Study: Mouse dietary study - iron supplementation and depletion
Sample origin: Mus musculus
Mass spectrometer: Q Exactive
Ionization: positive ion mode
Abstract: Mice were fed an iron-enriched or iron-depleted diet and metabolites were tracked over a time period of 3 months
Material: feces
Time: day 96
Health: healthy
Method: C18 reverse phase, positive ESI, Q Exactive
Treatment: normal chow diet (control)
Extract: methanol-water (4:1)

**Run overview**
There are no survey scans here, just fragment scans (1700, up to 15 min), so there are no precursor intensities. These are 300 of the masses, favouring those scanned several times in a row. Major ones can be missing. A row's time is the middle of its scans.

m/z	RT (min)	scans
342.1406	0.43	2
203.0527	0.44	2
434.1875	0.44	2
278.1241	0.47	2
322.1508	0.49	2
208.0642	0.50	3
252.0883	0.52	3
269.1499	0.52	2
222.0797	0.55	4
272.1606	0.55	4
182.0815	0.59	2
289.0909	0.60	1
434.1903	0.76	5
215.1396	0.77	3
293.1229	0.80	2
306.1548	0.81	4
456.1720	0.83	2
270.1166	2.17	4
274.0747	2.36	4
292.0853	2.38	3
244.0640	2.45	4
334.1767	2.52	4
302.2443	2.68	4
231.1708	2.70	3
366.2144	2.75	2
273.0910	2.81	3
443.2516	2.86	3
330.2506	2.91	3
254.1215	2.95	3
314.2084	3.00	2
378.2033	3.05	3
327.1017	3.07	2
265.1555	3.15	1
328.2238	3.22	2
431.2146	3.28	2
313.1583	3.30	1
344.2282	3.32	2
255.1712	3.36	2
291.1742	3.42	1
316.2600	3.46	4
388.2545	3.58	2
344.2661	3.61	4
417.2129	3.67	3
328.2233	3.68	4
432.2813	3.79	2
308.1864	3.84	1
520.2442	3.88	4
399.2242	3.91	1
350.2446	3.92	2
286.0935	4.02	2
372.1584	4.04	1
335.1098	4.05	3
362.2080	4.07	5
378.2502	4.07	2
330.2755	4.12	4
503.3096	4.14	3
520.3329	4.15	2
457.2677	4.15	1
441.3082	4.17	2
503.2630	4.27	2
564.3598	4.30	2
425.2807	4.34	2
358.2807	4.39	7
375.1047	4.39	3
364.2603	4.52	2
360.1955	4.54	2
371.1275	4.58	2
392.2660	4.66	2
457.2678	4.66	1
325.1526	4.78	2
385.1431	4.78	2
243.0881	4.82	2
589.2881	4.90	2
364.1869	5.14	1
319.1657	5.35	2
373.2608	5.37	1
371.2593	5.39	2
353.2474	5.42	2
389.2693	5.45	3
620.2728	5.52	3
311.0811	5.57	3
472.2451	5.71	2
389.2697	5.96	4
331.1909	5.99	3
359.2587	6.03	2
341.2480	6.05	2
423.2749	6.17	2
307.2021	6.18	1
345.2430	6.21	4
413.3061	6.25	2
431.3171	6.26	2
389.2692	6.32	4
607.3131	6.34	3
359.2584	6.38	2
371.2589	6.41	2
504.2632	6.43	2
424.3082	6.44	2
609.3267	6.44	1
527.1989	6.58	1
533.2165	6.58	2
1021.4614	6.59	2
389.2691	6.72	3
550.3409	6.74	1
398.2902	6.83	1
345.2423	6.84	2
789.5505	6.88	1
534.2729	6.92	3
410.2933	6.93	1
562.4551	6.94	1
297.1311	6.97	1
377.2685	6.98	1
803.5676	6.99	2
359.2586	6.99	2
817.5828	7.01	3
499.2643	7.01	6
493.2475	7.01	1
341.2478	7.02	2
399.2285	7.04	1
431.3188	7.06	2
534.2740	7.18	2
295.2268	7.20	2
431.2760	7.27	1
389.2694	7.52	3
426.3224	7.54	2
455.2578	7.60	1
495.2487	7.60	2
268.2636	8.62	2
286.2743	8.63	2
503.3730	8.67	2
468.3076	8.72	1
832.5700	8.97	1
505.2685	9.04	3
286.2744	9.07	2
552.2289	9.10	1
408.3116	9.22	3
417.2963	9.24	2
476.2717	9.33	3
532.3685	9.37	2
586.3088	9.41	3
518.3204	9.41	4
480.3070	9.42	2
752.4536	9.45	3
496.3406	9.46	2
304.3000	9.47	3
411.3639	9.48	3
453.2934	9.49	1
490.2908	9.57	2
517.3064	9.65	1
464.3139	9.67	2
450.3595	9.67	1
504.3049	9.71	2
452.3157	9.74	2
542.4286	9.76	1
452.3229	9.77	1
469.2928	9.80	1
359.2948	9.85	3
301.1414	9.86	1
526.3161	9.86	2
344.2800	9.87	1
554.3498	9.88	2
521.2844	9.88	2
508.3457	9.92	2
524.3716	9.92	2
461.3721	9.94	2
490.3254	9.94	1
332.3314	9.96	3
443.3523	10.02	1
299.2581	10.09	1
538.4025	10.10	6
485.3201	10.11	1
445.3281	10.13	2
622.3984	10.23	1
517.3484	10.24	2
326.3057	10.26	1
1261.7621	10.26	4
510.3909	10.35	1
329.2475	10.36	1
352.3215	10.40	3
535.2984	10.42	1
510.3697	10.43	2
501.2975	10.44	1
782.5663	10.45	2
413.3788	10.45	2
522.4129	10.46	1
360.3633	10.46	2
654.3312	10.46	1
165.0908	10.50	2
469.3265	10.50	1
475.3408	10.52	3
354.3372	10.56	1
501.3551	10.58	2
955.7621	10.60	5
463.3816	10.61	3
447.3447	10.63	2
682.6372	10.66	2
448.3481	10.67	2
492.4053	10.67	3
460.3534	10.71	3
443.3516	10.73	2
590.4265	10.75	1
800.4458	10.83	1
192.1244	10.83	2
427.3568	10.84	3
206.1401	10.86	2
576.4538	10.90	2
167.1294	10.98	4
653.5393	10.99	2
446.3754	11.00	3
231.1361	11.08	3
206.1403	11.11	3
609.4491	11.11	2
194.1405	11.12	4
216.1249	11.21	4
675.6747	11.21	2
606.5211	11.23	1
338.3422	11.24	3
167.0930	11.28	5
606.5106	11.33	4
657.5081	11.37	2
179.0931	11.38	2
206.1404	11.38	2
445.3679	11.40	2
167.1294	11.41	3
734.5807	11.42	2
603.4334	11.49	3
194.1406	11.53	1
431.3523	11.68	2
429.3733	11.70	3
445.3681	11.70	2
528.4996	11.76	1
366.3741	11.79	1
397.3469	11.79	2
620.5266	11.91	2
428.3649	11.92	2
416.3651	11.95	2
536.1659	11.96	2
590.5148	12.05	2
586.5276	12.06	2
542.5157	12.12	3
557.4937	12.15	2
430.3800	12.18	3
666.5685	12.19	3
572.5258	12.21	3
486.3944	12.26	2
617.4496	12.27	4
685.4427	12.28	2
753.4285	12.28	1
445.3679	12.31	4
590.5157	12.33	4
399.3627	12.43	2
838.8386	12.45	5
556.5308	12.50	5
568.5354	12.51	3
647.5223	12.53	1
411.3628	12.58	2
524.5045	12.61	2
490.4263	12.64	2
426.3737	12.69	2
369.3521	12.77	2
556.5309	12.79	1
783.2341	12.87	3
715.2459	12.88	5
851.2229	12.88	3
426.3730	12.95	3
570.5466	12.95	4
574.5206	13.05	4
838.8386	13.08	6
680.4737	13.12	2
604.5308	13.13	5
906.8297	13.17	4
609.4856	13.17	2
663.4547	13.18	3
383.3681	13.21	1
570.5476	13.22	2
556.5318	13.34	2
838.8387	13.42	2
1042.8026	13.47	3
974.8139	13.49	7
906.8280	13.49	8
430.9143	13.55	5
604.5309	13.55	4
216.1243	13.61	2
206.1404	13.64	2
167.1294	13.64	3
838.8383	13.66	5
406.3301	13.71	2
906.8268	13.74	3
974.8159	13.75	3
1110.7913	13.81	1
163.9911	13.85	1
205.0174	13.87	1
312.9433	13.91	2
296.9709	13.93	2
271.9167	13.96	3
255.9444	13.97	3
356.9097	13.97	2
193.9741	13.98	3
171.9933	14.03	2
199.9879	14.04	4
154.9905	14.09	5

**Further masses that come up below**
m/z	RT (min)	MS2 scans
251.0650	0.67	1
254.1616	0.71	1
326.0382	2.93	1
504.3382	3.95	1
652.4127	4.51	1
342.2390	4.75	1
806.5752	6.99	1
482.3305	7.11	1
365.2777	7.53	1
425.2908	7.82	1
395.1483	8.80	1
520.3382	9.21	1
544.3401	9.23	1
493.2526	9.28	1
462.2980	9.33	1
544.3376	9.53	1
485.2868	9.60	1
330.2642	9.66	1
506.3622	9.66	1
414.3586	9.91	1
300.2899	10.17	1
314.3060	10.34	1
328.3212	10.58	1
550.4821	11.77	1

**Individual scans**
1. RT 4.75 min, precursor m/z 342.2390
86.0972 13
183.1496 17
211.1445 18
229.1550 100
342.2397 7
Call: Neutral formula C17H31N3O4 ([M+H]+); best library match diprotin A, SMILES CCC(C)C(N)C(=O)N1CCCC1C(=O)NC(C(=O)O)C(C)CC. No standard was run, so an isomer is possible. (Carboxylic acids and derivatives).
Peak formulas, by exact mass: m/z 342.2397 C17H32N3O4+ precursor; m/z 229.1550 C11H21N2O3+; m/z 211.1445 C11H19N2O2+; m/z 183.1496 C10H19N2O+; m/z 86.0972 C5H12N+

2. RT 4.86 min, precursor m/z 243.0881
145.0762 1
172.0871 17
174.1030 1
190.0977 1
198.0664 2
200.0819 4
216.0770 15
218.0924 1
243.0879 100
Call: Putatively lumichrome (C12H10N4O2, [M+H]+): Cc1cc2nc3nc(O)nc(O)c3nc2cc1C. Compound class: Pteridines and derivatives.
Peak formulas, by exact mass: m/z 243.0879 C12H11N4O2+ precursor; m/z 216.0770 C11H10N3O2+ loss of HCN; m/z 200.0819 C11H10N3O+ loss of HNCO; m/z 198.0664 C11H8N3O+ loss of CH3NO; m/z 172.0871 C10H10N3+ loss of C2HNO2

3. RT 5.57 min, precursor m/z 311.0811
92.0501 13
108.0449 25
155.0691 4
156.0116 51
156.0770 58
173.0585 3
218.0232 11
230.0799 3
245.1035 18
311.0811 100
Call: Sulfadimethoxine, C12H14N4O4S, [M+H]+, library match (level 2). SMILES COc1cc(NS(=O)(=O)c2ccc(N)cc2)nc(OC)n1. Class: Benzenoids > Benzene and substituted derivatives.
Peak formulas, by exact mass: m/z 311.0811 C12H15N4O4S+ precursor; m/z 245.1035 C12H13N4O2+ loss of H2O2S; m/z 218.0232 C6H8N3O4S+ from *S(=O)(=O)Nc1cc(OC)nc(OC)n1; m/z 156.0770 C6H10N3O2+ from *Nc1cc(OC)nc(OC)n1; m/z 156.0116 C6H6NO2S+ from *S(=O)(=O)c1ccc(N)cc1; m/z 108.0449 C6H6NO+; m/z 92.0501 C6H6N+ from *c1ccc(N)cc1

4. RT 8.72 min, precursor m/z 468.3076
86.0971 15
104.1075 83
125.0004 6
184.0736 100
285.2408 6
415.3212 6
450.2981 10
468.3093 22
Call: lysophosphatidylcholine; LPC 14:0; C22H46NO7P; [M+H]+. Branching and the place of the chain on the backbone are not determined.
Peak formulas, by exact mass: m/z 468.3093 C22H47NO7P+ precursor; m/z 450.2981 C22H45NO6P+ loss of H2O; m/z 184.0736 C5H15NO4P+; m/z 125.0004 C2H6O4P+; m/z 104.1075 C5H14NO+; m/z 86.0971 C5H12N+

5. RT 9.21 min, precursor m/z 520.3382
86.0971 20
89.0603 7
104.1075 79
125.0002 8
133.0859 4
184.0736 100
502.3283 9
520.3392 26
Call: Lipid: LPC 18:2 (C26H50NO7P, [M+H]+).
Peak formulas, by exact mass: m/z 520.3392 C26H51NO7P+ precursor; m/z 184.0736 C5H15NO4P+; m/z 125.0002 C2H6O4P+; m/z 104.1075 C5H14NO+; m/z 86.0971 C5H12N+

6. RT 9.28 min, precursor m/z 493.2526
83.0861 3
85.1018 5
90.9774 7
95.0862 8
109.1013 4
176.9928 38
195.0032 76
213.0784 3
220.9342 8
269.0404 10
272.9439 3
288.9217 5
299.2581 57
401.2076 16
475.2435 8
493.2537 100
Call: [M+Na]+ of LPG 15:0, C21H43O9P.
Peak formulas, by exact mass: m/z 493.2537 C21H43NaO9P+ precursor; m/z 475.2435 C21H41NaO8P+ loss of H2O; m/z 401.2076 C18H35NaO6P+ loss of C3H8O3; m/z 299.2581 C18H35O3+; m/z 269.0404 C6H15NaO8P+; m/z 195.0032 C3H9NaO6P+; m/z 176.9928 C3H7NaO5P+; m/z 109.1013 C8H13+; m/z 95.0862 C7H11+; m/z 85.1018 C6H13+; m/z 83.0861 C6H11+

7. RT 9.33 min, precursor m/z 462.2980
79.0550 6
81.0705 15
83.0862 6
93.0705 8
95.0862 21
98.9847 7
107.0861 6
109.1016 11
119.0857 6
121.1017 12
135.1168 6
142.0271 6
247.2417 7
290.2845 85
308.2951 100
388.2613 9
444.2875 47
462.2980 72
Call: Likely the lipid LPE O-18:3 (C23H44NO6P, [M+H]+).
Peak formulas, by exact mass: m/z 462.2980 C23H45NO6P+ precursor; m/z 444.2875 C23H43NO5P+ loss of H2O; m/z 388.2613 C20H39NO4P+ loss of C3H6O2; m/z 308.2951 C20H38NO+; m/z 290.2845 C20H36N+; m/z 247.2417 C18H31+; m/z 142.0271 C2H9NO4P+; m/z 135.1168 C10H15+; m/z 121.1017 C9H13+; m/z 119.0857 C9H11+; m/z 109.1016 C8H13+; m/z 107.0861 C8H11+; m/z 98.9847 H4O4P+; m/z 95.0862 C7H11+; m/z 93.0705 C7H9+; m/z 83.0862 C6H11+; m/z 81.0705 C6H9+; m/z 79.0550 C6H7+

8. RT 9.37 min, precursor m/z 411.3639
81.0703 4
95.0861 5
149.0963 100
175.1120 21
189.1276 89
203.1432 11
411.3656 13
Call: Tentatively CC(C)=CCCC(C)CCCC(C)=CCCC1(C)CCc2cc(C)c(C)c(C)c2O1 or a related isomer (C29H46O, [M+H]+). Likely class: Prenol lipids.
Peak formulas, by exact mass: m/z 411.3656 C29H47O+ precursor; m/z 203.1432 C14H19O+; m/z 189.1276 C13H17O+; m/z 175.1120 C12H15O+; m/z 149.0963 C10H13O+; m/z 95.0861 C7H11+; m/z 81.0703 C6H9+
Candidates, with the chance of each: CC(C)=CCCC(C)CCCC(C)=CCCC1(C)CCc2cc(C)c(C)c(C)c2O1 as [M+H]+, p=0.09; CC(C)=CCCC(C)CCCC(C)CCCC1(C)CCc2c(C)c(O)c(C)c(C)c2O1 as [M+H-H2O]+, p=0.06; CC(C)=CCCC(C)CCCC(C)=CCCC1(C)CCc2c(C)cc(C)c(C)c2O1 as [M+H]+ (in silico), p=0.03; something else, p=0.82

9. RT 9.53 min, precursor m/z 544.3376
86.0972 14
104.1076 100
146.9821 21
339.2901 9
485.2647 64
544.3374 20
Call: Lipid LPC 18:1 (C26H52NO7P, [M+Na]+), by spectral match. Class: lysophosphatidylcholine.
Peak formulas, by exact mass: m/z 544.3374 C26H52NNaO7P+ precursor; m/z 485.2647 C23H43NaO7P+ loss of C3H9N; m/z 339.2901 C21H39O3+; m/z 146.9821 C2H5NaO4P+; m/z 104.1076 C5H14NO+; m/z 86.0972 C5H12N+

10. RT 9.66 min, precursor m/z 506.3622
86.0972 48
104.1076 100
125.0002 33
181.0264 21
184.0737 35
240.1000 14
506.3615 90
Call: Tentatively the lipid LPC O-18:2 (C26H52NO6P, [M+H]+).
Peak formulas, by exact mass: m/z 506.3615 C26H53NO6P+ precursor; m/z 240.1000 C8H19NO5P+; m/z 184.0737 C5H15NO4P+; m/z 181.0264 C5H10O5P+; m/z 125.0002 C2H6O4P+; m/z 104.1076 C5H14NO+; m/z 86.0972 C5H12N+

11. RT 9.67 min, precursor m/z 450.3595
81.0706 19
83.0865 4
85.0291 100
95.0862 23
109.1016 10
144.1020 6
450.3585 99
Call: Level 3: CAR 20:3 | C27H47NO4 | [M+H]+.
Peak formulas, by exact mass: m/z 450.3585 C27H48NO4+ precursor; m/z 144.1020 C7H14NO2+; m/z 109.1016 C8H13+; m/z 95.0862 C7H11+; m/z 85.0291 C4H5O2+; m/z 83.0865 C6H11+; m/z 81.0706 C6H9+

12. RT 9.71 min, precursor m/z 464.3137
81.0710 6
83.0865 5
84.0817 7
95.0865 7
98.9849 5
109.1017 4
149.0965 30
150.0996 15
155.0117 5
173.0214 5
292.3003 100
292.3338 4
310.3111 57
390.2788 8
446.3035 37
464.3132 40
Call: Level 3: C23H46NO6P | [M+H]+ | LPE O-18:2 or isomer. (ether lysophosphatidylethanolamine).
Peak formulas, by exact mass: m/z 464.3132 C23H47NO6P+ precursor; m/z 390.2788 C20H41NO4P+ loss of C3H6O2; m/z 310.3111 C20H40NO+; m/z 292.3003 C20H38N+; m/z 155.0117 C3H8O5P+; m/z 109.1017 C8H13+; m/z 98.9849 H4O4P+; m/z 95.0865 C7H11+; m/z 84.0817 C5H10N+; m/z 83.0865 C6H11+; m/z 81.0710 C6H9+

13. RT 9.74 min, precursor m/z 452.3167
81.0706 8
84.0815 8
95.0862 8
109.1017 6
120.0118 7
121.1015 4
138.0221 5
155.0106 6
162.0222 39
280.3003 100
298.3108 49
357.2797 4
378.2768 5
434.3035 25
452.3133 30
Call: Tentatively the lipid LPE O-17:1 (C22H46NO6P, [M+H]+).
Peak formulas, by exact mass: m/z 452.3133 C22H47NO6P+ precursor; m/z 434.3035 C22H45NO5P+ loss of H2O; m/z 378.2768 C19H41NO4P+ loss of C3H6O2; m/z 298.3108 C19H40NO+; m/z 280.3003 C19H38N+; m/z 155.0106 C3H8O5P+; m/z 121.1015 C9H13+; m/z 109.1017 C8H13+; m/z 95.0862 C7H11+; m/z 84.0815 C5H10N+; m/z 81.0706 C6H9+

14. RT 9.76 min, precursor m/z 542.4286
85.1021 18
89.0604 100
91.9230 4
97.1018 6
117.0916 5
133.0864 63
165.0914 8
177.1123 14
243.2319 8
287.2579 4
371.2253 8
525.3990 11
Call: Tentatively CCCCCCCCCCCOCCOCCOCCOCCOCCOCCOCCOCCO or a related isomer (C27H56O9, [M+NH4]+). Likely class: Organooxygen compounds.
Peak formulas, by exact mass: m/z 525.3990 C27H57O9+ loss of NH3; m/z 287.2579 C17H35O3+; m/z 243.2319 C15H31O2+; m/z 177.1123 C8H17O4+; m/z 165.0914 C10H13O2+; m/z 133.0864 C6H13O3+; m/z 117.0916 C6H13O2+; m/z 97.1018 C7H13+; m/z 89.0604 C4H9O2+; m/z 85.1021 C6H13+

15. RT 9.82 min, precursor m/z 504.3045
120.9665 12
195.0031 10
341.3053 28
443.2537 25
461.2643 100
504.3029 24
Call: C23H48NO7P, seen as [M+Na]+: LPE 18:0. Class: lysophosphatidylethanolamine.
Peak formulas, by exact mass: m/z 504.3029 C23H48NNaO7P+ precursor; m/z 461.2643 C21H43NaO7P+ loss of C2H5N; m/z 443.2537 C21H41NaO6P+ loss of C2H7NO; m/z 341.3053 C21H41O3+; m/z 195.0031 C3H9NaO6P+

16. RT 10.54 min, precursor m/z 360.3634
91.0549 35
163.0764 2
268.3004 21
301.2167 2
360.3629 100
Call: Cetalkonium, CCCCCCCCCCCCCCCC[N+](C)(C)Cc1ccccc1 or a close isomer (C25H46N, [M]+). Likely class: Benzene and substituted derivatives.
Peak formulas, by exact mass: m/z 360.3629 C25H46N+ precursor; m/z 268.3004 C18H38N+ loss of C7H8; m/z 91.0549 C7H7+

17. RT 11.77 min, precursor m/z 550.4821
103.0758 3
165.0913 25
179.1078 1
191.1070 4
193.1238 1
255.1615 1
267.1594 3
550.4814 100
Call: [M+Na]+ of Cer 32:0;O3, C32H65NO4. Another ion of the same compound would help confirm this.
Peak formulas, by exact mass: m/z 550.4814 C32H65NNaO4+ precursor; m/z 193.1238 C12H17O2+; m/z 179.1078 C11H15O2+; m/z 165.0913 C10H13O2+; m/z 103.0758 C5H11O2+

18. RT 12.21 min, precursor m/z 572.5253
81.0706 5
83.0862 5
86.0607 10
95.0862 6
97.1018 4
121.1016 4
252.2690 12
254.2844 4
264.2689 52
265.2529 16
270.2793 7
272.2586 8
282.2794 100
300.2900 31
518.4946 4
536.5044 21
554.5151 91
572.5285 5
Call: Tentatively the lipid Cer 34:0;O4 (C34H69NO5, [M+H]+).
Peak formulas, by exact mass: m/z 572.5285 C34H70NO5+ precursor; m/z 554.5151 C34H68NO4+ loss of H2O; m/z 536.5044 C34H66NO3+ loss of 2 H2O; m/z 518.4946 C34H64NO2+ loss of 3 H2O; m/z 300.2900 C18H38NO2+; m/z 282.2794 C18H36NO+; m/z 272.2586 C16H34NO2+; m/z 270.2793 C17H36NO+; m/z 265.2529 C18H33O+; m/z 264.2689 C18H34N+; m/z 254.2844 C17H36N+; m/z 252.2690 C17H34N+; m/z 121.1016 C9H13+; m/z 97.1018 C7H13+; m/z 95.0862 C7H11+; m/z 86.0607 C4H8NO+; m/z 83.0862 C6H11+; m/z 81.0706 C6H9+

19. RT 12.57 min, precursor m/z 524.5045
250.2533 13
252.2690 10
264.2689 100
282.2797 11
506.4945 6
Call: ceramide; Cer 18:1;O2/15:0; C33H65NO3; [M+H]+.
Peak formulas, by exact mass: m/z 506.4945 C33H64NO2+ loss of H2O; m/z 282.2797 C18H36NO+; m/z 264.2689 C18H34N+; m/z 252.2690 C17H34N+; m/z 250.2533 C17H32N+

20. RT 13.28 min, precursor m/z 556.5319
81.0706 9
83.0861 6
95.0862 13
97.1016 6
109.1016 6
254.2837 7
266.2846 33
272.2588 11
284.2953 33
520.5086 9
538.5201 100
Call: Likely the lipid Cer 34:0;O3 (C34H69NO4, [M+H]+).
Peak formulas, by exact mass: m/z 538.5201 C34H68NO3+ loss of H2O; m/z 520.5086 C34H66NO2+ loss of 2 H2O; m/z 284.2953 C18H38NO+; m/z 272.2588 C16H34NO2+; m/z 266.2846 C18H36N+; m/z 109.1016 C8H13+; m/z 97.1016 C7H13+; m/z 95.0862 C7H11+; m/z 83.0861 C6H11+; m/z 81.0706 C6H9+

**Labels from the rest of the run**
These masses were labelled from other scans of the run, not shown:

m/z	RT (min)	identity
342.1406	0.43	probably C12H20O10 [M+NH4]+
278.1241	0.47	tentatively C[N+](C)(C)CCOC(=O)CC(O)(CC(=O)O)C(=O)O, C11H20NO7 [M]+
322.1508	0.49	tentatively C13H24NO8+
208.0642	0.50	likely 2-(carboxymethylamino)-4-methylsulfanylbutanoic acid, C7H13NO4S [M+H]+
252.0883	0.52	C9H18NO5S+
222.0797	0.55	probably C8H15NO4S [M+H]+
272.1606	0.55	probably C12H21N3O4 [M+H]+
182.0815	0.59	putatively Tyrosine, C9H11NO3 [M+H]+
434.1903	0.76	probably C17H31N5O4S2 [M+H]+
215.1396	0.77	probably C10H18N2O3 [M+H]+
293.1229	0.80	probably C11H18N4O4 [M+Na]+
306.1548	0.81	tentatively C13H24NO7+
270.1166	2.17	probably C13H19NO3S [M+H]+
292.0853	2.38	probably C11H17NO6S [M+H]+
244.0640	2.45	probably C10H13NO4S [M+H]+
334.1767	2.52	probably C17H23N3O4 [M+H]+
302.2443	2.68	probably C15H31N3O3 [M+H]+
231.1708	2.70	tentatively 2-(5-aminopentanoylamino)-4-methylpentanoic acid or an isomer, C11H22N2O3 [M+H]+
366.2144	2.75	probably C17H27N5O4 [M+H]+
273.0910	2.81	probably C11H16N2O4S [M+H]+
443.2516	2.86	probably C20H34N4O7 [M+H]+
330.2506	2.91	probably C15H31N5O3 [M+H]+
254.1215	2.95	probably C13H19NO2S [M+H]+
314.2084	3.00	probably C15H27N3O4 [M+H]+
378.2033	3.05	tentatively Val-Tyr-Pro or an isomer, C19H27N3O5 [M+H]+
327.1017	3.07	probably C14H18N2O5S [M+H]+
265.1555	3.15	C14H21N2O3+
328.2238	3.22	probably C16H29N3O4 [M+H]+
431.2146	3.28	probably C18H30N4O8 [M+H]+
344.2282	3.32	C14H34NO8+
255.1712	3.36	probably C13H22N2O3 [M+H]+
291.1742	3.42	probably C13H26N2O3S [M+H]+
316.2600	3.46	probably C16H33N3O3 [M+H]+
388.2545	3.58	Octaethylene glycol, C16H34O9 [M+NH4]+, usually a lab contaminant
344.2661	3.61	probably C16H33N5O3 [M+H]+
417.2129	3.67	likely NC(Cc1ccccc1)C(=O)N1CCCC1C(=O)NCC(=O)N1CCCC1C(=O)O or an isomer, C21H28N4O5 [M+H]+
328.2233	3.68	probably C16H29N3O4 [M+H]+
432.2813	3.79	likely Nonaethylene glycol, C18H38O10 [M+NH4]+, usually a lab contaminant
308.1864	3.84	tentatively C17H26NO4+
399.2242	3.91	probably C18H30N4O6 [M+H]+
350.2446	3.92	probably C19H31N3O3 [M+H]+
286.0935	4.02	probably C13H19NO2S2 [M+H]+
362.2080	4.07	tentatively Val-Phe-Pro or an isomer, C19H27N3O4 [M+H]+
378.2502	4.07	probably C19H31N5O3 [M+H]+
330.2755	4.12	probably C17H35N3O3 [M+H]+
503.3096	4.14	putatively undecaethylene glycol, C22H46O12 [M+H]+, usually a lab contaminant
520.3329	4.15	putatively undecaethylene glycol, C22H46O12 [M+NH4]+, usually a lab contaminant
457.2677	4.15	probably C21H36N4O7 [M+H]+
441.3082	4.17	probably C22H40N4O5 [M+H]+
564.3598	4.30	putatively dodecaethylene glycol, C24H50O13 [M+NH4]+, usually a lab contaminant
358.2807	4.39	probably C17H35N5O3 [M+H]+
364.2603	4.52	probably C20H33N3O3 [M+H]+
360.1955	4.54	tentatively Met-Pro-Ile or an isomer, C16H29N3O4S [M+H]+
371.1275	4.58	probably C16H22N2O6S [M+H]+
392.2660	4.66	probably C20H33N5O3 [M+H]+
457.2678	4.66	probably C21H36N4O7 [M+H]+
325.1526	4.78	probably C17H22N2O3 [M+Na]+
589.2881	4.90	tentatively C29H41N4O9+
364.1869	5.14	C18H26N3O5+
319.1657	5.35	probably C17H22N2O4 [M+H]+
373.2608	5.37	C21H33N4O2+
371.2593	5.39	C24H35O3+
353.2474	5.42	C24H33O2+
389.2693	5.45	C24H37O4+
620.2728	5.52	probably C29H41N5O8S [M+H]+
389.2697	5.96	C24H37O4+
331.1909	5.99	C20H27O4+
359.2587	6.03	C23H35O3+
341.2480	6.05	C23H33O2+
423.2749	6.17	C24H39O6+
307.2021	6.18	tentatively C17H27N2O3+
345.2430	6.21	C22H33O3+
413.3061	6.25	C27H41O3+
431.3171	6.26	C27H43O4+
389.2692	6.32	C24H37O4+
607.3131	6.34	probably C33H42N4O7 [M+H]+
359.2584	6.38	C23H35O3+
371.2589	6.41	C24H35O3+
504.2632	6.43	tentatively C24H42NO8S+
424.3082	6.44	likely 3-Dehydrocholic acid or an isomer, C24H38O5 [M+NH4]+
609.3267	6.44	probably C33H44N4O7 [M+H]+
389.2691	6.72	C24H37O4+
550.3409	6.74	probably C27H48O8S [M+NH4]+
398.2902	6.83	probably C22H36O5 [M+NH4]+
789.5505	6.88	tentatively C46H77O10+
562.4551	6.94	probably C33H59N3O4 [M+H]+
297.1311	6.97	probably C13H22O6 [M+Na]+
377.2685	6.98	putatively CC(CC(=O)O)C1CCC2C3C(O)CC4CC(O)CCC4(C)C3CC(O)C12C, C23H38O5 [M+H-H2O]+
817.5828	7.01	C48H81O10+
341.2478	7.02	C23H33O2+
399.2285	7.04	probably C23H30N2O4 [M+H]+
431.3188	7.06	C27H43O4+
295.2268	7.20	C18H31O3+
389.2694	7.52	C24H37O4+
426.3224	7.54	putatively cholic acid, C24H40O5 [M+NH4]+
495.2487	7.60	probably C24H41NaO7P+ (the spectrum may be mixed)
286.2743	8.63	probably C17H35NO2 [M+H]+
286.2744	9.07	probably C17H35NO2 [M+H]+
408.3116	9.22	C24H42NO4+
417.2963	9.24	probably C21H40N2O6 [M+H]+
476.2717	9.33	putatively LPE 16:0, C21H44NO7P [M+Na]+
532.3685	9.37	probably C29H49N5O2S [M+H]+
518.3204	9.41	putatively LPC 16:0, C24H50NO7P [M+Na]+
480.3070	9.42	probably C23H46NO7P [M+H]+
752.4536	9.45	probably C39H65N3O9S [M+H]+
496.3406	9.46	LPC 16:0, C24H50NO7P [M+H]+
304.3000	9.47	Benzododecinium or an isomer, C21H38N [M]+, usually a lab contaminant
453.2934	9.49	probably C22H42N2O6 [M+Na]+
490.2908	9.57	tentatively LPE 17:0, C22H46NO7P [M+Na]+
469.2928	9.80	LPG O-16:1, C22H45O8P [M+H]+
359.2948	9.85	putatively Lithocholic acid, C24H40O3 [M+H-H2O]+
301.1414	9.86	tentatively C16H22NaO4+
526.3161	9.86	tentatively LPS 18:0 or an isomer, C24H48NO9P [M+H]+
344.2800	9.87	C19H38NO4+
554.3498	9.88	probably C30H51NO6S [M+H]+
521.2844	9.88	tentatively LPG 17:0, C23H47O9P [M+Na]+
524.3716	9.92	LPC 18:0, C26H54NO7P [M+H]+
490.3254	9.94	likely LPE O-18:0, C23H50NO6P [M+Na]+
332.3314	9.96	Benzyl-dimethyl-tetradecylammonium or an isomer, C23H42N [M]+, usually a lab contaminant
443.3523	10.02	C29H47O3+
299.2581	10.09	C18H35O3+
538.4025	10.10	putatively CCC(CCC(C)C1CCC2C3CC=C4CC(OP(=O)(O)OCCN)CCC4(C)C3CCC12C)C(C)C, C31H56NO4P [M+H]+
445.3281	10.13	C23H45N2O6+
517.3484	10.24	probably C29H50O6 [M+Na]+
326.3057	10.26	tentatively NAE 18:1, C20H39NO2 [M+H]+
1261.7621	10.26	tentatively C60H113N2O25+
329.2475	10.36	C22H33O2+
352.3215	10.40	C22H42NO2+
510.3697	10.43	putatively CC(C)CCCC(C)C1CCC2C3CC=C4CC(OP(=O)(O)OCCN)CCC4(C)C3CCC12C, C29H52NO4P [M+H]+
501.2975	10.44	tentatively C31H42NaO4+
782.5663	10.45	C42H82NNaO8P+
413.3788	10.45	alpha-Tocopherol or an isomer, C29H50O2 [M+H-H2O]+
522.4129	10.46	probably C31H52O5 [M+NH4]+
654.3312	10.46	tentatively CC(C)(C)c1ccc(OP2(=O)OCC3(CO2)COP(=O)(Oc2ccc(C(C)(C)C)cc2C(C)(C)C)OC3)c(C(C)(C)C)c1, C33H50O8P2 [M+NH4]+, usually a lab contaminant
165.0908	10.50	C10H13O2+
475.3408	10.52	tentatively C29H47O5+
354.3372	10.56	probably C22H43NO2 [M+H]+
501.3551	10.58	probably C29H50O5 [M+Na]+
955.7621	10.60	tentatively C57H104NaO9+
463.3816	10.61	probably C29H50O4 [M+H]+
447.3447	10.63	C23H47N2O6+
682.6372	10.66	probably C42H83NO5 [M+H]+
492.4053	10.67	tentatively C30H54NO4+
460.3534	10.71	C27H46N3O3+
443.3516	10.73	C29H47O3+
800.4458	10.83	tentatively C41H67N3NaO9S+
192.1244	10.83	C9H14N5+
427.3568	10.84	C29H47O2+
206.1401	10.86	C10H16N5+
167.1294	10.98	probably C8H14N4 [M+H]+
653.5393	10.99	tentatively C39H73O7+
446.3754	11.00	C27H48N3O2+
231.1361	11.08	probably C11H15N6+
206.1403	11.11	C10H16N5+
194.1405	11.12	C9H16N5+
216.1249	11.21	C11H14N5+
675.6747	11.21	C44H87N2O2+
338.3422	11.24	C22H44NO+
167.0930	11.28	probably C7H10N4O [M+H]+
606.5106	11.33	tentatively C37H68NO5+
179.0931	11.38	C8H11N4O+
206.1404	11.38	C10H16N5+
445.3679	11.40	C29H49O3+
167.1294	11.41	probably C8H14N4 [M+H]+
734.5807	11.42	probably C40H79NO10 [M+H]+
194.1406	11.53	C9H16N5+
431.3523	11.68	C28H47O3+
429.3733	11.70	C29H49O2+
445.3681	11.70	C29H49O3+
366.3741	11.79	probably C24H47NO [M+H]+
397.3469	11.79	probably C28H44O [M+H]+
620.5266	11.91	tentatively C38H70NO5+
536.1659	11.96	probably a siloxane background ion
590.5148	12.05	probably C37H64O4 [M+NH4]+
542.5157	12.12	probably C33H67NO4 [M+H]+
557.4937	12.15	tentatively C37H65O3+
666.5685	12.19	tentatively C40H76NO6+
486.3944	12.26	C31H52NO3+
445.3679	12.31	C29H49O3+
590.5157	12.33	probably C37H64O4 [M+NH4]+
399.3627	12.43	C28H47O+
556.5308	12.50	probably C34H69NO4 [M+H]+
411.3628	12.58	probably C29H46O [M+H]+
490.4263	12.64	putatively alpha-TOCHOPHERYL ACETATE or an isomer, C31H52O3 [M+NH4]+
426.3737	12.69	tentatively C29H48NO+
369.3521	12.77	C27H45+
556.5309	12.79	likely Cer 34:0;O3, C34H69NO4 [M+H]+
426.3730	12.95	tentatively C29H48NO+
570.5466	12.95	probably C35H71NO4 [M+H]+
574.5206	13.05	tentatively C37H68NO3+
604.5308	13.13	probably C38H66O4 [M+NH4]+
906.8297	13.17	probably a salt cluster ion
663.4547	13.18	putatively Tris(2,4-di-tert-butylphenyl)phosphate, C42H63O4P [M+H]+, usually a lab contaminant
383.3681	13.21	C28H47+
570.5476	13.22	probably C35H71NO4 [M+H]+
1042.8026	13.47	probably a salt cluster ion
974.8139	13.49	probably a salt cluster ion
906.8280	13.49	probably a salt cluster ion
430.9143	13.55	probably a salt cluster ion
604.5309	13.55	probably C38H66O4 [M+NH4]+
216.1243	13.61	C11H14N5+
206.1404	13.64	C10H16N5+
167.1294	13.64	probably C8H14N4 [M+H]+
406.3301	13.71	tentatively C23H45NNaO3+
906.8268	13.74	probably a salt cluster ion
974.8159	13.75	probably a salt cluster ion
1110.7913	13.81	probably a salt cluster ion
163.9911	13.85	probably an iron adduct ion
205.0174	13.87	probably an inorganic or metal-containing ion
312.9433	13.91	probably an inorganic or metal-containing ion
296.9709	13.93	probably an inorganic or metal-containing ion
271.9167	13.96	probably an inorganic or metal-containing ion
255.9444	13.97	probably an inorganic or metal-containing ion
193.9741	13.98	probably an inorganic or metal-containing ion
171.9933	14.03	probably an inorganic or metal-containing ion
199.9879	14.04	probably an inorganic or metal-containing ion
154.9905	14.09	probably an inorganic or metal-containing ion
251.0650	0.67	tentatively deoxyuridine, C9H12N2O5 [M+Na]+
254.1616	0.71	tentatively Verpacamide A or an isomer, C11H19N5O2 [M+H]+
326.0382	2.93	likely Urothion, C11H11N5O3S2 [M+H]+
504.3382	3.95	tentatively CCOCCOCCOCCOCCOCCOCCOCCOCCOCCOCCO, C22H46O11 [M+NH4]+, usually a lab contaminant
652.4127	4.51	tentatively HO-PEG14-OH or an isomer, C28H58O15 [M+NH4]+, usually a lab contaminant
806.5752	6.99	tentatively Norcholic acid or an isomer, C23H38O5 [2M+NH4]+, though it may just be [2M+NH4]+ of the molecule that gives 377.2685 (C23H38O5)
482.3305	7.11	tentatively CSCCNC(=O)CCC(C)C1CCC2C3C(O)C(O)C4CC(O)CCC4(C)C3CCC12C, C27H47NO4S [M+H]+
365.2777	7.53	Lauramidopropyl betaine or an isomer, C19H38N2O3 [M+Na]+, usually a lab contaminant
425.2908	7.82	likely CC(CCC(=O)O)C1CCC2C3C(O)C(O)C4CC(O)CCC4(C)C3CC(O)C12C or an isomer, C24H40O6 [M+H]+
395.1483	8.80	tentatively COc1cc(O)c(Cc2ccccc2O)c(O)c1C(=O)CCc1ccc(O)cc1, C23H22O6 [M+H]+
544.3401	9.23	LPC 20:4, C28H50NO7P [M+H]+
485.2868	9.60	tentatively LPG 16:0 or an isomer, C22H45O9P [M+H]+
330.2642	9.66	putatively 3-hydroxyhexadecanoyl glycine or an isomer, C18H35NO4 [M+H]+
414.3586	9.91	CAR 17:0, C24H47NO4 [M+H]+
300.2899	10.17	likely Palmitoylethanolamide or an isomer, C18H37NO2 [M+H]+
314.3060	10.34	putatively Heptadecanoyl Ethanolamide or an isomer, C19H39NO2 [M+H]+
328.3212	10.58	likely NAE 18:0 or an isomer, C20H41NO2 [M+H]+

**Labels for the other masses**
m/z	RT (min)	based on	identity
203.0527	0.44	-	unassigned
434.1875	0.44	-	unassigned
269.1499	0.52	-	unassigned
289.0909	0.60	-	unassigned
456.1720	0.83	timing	probably [M+Na]+ of the molecule that gives 434.1903 (C17H31N5O4S2)
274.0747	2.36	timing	probably [M+H-H2O]+ of the molecule that gives 292.0853 (C11H17NO6S)
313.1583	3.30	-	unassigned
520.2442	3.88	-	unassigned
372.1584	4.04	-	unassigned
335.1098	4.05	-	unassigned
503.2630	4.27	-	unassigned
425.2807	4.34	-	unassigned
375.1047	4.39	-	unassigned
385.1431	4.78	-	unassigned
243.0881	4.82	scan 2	putatively lumichrome, C12H10N4O2 [M+H]+
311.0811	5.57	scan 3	putatively Sulfadimethoxine, C12H14N4O4S [M+H]+, often an added standard
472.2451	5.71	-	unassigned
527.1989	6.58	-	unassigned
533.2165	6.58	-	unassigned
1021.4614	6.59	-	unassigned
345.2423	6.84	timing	probably [M+H-2H2O]+ of the molecule that gives 398.2902 (C22H36O5)
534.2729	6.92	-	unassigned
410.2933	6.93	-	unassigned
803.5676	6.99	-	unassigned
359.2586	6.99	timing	probably [M+H-2H2O]+ of the molecule that gives 377.2685 (C23H38O5)
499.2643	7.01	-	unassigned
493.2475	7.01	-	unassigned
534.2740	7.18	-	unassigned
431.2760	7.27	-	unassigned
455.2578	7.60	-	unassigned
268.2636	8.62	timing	probably [M+H-H2O]+ of the molecule that gives 286.2743 (C17H35NO2)
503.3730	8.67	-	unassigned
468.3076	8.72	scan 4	LPC 14:0, C22H46NO7P [M+H]+
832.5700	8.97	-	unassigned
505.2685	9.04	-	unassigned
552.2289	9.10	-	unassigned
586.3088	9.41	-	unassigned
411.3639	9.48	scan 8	tentatively CC(C)=CCCC(C)CCCC(C)=CCCC1(C)CCc2cc(C)c(C)c(C)c2O1 or an isomer, C29H46O [M+H]+
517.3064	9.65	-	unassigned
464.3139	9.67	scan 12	tentatively LPE O-18:2 or an isomer, C23H46NO6P [M+H]+
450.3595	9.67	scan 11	CAR 20:3, C27H47NO4 [M+H]+
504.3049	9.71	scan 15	putatively LPE 18:0, C23H48NO7P [M+Na]+
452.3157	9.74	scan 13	tentatively LPE O-17:1, C22H46NO6P [M+H]+
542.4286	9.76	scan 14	tentatively CCCCCCCCCCCOCCOCCOCCOCCOCCOCCOCCOCCO or an isomer, C27H56O9 [M+NH4]+, usually a lab contaminant
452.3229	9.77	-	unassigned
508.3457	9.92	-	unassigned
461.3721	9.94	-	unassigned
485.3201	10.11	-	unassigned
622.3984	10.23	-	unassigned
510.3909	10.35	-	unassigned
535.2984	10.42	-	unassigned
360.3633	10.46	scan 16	Cetalkonium or an isomer, C25H46N [M]+, usually a lab contaminant
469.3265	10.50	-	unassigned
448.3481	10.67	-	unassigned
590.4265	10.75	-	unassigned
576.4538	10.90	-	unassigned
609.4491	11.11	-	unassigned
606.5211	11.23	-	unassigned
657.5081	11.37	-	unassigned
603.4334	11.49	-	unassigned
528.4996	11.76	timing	probably [M+H]+ of the molecule that gives 550.4821 (likely Cer 32:0;O3)
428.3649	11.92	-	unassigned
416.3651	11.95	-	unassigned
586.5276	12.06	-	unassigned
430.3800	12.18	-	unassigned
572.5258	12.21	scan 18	tentatively Cer 34:0;O4, C34H69NO5 [M+H]+
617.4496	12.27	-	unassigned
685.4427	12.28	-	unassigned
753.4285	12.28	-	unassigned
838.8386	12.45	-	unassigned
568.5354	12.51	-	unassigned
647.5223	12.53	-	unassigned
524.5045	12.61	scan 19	Cer 18:1;O2/15:0, C33H65NO3 [M+H]+
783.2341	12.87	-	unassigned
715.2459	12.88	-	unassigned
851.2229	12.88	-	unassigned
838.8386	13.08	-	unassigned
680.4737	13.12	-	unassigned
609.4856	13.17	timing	probably [M+Na]+ of the molecule that gives 604.5308 (C38H66O4)
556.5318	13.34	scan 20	likely Cer 34:0;O3, C34H69NO4 [M+H]+
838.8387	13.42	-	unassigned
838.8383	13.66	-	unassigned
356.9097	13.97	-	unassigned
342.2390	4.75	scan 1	putatively diprotin A or an isomer, C17H31N3O4 [M+H]+
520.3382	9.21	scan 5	LPC 18:2, C26H50NO7P [M+H]+
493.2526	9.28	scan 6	LPG 15:0, C21H43O9P [M+Na]+
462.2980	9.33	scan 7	likely LPE O-18:3, C23H44NO6P [M+H]+
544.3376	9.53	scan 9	putatively LPC 18:1, C26H52NO7P [M+Na]+
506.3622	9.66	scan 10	tentatively LPC O-18:2, C26H52NO6P [M+H]+
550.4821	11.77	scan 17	likely Cer 32:0;O3, C32H65NO4 [M+Na]+

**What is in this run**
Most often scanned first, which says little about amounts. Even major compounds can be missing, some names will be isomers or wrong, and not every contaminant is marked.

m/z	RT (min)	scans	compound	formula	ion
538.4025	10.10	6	putatively CCC(CCC(C)C1CCC2C3CC=C4CC(OP(=O)(O)OCCN)CCC4(C)C3CCC12C)C(C)C	C31H56NO4P	[M+H]+
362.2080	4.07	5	tentatively Val-Phe-Pro or an isomer	C19H27N3O4	[M+H]+
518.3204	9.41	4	putatively LPC 16:0	C24H50NO7P	[M+Na]+
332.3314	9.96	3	Benzyl-dimethyl-tetradecylammonium or an isomer, usually a lab contaminant	C23H42N	[M]+
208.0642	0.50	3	likely 2-(carboxymethylamino)-4-methylsulfanylbutanoic acid	C7H13NO4S	[M+H]+
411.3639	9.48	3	tentatively CC(C)=CCCC(C)CCCC(C)=CCCC1(C)CCc2cc(C)c(C)c(C)c2O1 or an isomer	C29H46O	[M+H]+
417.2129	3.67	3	likely NC(Cc1ccccc1)C(=O)N1CCCC1C(=O)NCC(=O)N1CCCC1C(=O)O or an isomer	C21H28N4O5	[M+H]+
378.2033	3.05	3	tentatively Val-Tyr-Pro or an isomer	C19H27N3O5	[M+H]+
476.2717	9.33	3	putatively LPE 16:0	C21H44NO7P	[M+Na]+
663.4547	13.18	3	putatively Tris(2,4-di-tert-butylphenyl)phosphate, usually a lab contaminant	C42H63O4P	[M+H]+
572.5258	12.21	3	tentatively Cer 34:0;O4	C34H69NO5	[M+H]+
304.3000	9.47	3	Benzododecinium or an isomer, usually a lab contaminant	C21H38N	[M]+
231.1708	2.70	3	tentatively 2-(5-aminopentanoylamino)-4-methylpentanoic acid or an isomer	C11H22N2O3	[M+H]+
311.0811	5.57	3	putatively Sulfadimethoxine, often an added standard	C12H14N4O4S	[M+H]+
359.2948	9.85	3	putatively Lithocholic acid	C24H40O3	[M+H-H2O]+
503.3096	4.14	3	putatively undecaethylene glycol, usually a lab contaminant	C22H46O12	[M+H]+
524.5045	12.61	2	Cer 18:1;O2/15:0	C33H65NO3	[M+H]+
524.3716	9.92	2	LPC 18:0	C26H54NO7P	[M+H]+
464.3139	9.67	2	tentatively LPE O-18:2 or an isomer	C23H46NO6P	[M+H]+
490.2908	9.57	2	tentatively LPE 17:0	C22H46NO7P	[M+Na]+
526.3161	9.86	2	tentatively LPS 18:0 or an isomer	C24H48NO9P	[M+H]+
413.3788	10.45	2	alpha-Tocopherol or an isomer	C29H50O2	[M+H-H2O]+
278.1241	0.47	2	tentatively C[N+](C)(C)CCOC(=O)CC(O)(CC(=O)O)C(=O)O	C11H20NO7	[M]+
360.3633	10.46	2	Cetalkonium or an isomer, usually a lab contaminant	C25H46N	[M]+
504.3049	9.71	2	putatively LPE 18:0	C23H48NO7P	[M+Na]+
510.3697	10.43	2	putatively CC(C)CCCC(C)C1CCC2C3CC=C4CC(OP(=O)(O)OCCN)CCC4(C)C3CCC12C	C29H52NO4P	[M+H]+
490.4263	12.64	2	putatively alpha-TOCHOPHERYL ACETATE or an isomer	C31H52O3	[M+NH4]+
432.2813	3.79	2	likely Nonaethylene glycol, usually a lab contaminant	C18H38O10	[M+NH4]+
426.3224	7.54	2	putatively cholic acid	C24H40O5	[M+NH4]+
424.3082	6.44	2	likely 3-Dehydrocholic acid or an isomer	C24H38O5	[M+NH4]+
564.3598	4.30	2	putatively dodecaethylene glycol, usually a lab contaminant	C24H50O13	[M+NH4]+
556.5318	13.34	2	likely Cer 34:0;O3	C34H69NO4	[M+H]+
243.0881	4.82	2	putatively lumichrome	C12H10N4O2	[M+H]+
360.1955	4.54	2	tentatively Met-Pro-Ile or an isomer	C16H29N3O4S	[M+H]+
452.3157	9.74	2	tentatively LPE O-17:1	C22H46NO6P	[M+H]+
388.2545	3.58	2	Octaethylene glycol, usually a lab contaminant	C16H34O9	[M+NH4]+
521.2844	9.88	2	tentatively LPG 17:0	C23H47O9P	[M+Na]+
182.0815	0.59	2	putatively Tyrosine	C9H11NO3	[M+H]+
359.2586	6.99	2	putatively CC(CC(=O)O)C1CCC2C3C(O)CC4CC(O)CCC4(C)C3CC(O)C12C	C23H38O5	probably [M+H-2H2O]+
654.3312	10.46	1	tentatively CC(C)(C)c1ccc(OP2(=O)OCC3(CO2)COP(=O)(Oc2ccc(C(C)(C)C)cc2C(C)(C)C)OC3)c(C(C)(C)C)c1, usually a lab contaminant	C33H50O8P2	[M+NH4]+
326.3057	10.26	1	tentatively NAE 18:1	C20H39NO2	[M+H]+
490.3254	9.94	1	likely LPE O-18:0	C23H50NO6P	[M+Na]+
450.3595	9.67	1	CAR 20:3	C27H47NO4	[M+H]+
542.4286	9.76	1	tentatively CCCCCCCCCCCOCCOCCOCCOCCOCCOCCOCCOCCO or an isomer, usually a lab contaminant	C27H56O9	[M+NH4]+
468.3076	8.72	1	LPC 14:0	C22H46NO7P	[M+H]+
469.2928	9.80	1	LPG O-16:1	C22H45O8P	[M+H]+
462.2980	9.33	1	likely LPE O-18:3	C23H44NO6P	[M+H]+
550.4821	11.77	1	likely Cer 32:0;O3	C32H65NO4	[M+Na]+
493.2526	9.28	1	LPG 15:0	C21H43O9P	[M+Na]+
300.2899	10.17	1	likely Palmitoylethanolamide or an isomer	C18H37NO2	[M+H]+
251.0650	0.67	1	tentatively deoxyuridine	C9H12N2O5	[M+Na]+
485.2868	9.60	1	tentatively LPG 16:0 or an isomer	C22H45O9P	[M+H]+
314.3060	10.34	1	putatively Heptadecanoyl Ethanolamide or an isomer	C19H39NO2	[M+H]+
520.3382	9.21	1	LPC 18:2	C26H50NO7P	[M+H]+
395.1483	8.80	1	tentatively COc1cc(O)c(Cc2ccccc2O)c(O)c1C(=O)CCc1ccc(O)cc1	C23H22O6	[M+H]+
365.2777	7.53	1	Lauramidopropyl betaine or an isomer, usually a lab contaminant	C19H38N2O3	[M+Na]+
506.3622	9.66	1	tentatively LPC O-18:2	C26H52NO6P	[M+H]+
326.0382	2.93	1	likely Urothion	C11H11N5O3S2	[M+H]+
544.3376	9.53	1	putatively LPC 18:1	C26H52NO7P	[M+Na]+
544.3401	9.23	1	LPC 20:4	C28H50NO7P	[M+H]+
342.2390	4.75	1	putatively diprotin A or an isomer	C17H31N3O4	[M+H]+
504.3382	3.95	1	tentatively CCOCCOCCOCCOCCOCCOCCOCCOCCOCCOCCO, usually a lab contaminant	C22H46O11	[M+NH4]+
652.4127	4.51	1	tentatively HO-PEG14-OH or an isomer, usually a lab contaminant	C28H58O15	[M+NH4]+
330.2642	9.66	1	putatively 3-hydroxyhexadecanoyl glycine or an isomer	C18H35NO4	[M+H]+
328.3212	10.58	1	likely NAE 18:0 or an isomer	C20H41NO2	[M+H]+
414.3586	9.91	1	CAR 17:0	C24H47NO4	[M+H]+
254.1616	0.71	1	tentatively Verpacamide A or an isomer	C11H19N5O2	[M+H]+
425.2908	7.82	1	likely CC(CCC(=O)O)C1CCC2C3C(O)C(O)C4CC(O)CCC4(C)C3CC(O)C12C or an isomer	C24H40O6	[M+H]+
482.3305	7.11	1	tentatively CSCCNC(=O)CCC(C)C1CCC2C3C(O)C(O)C4CC(O)CCC4(C)C3CCC12C	C27H47NO4S	[M+H]+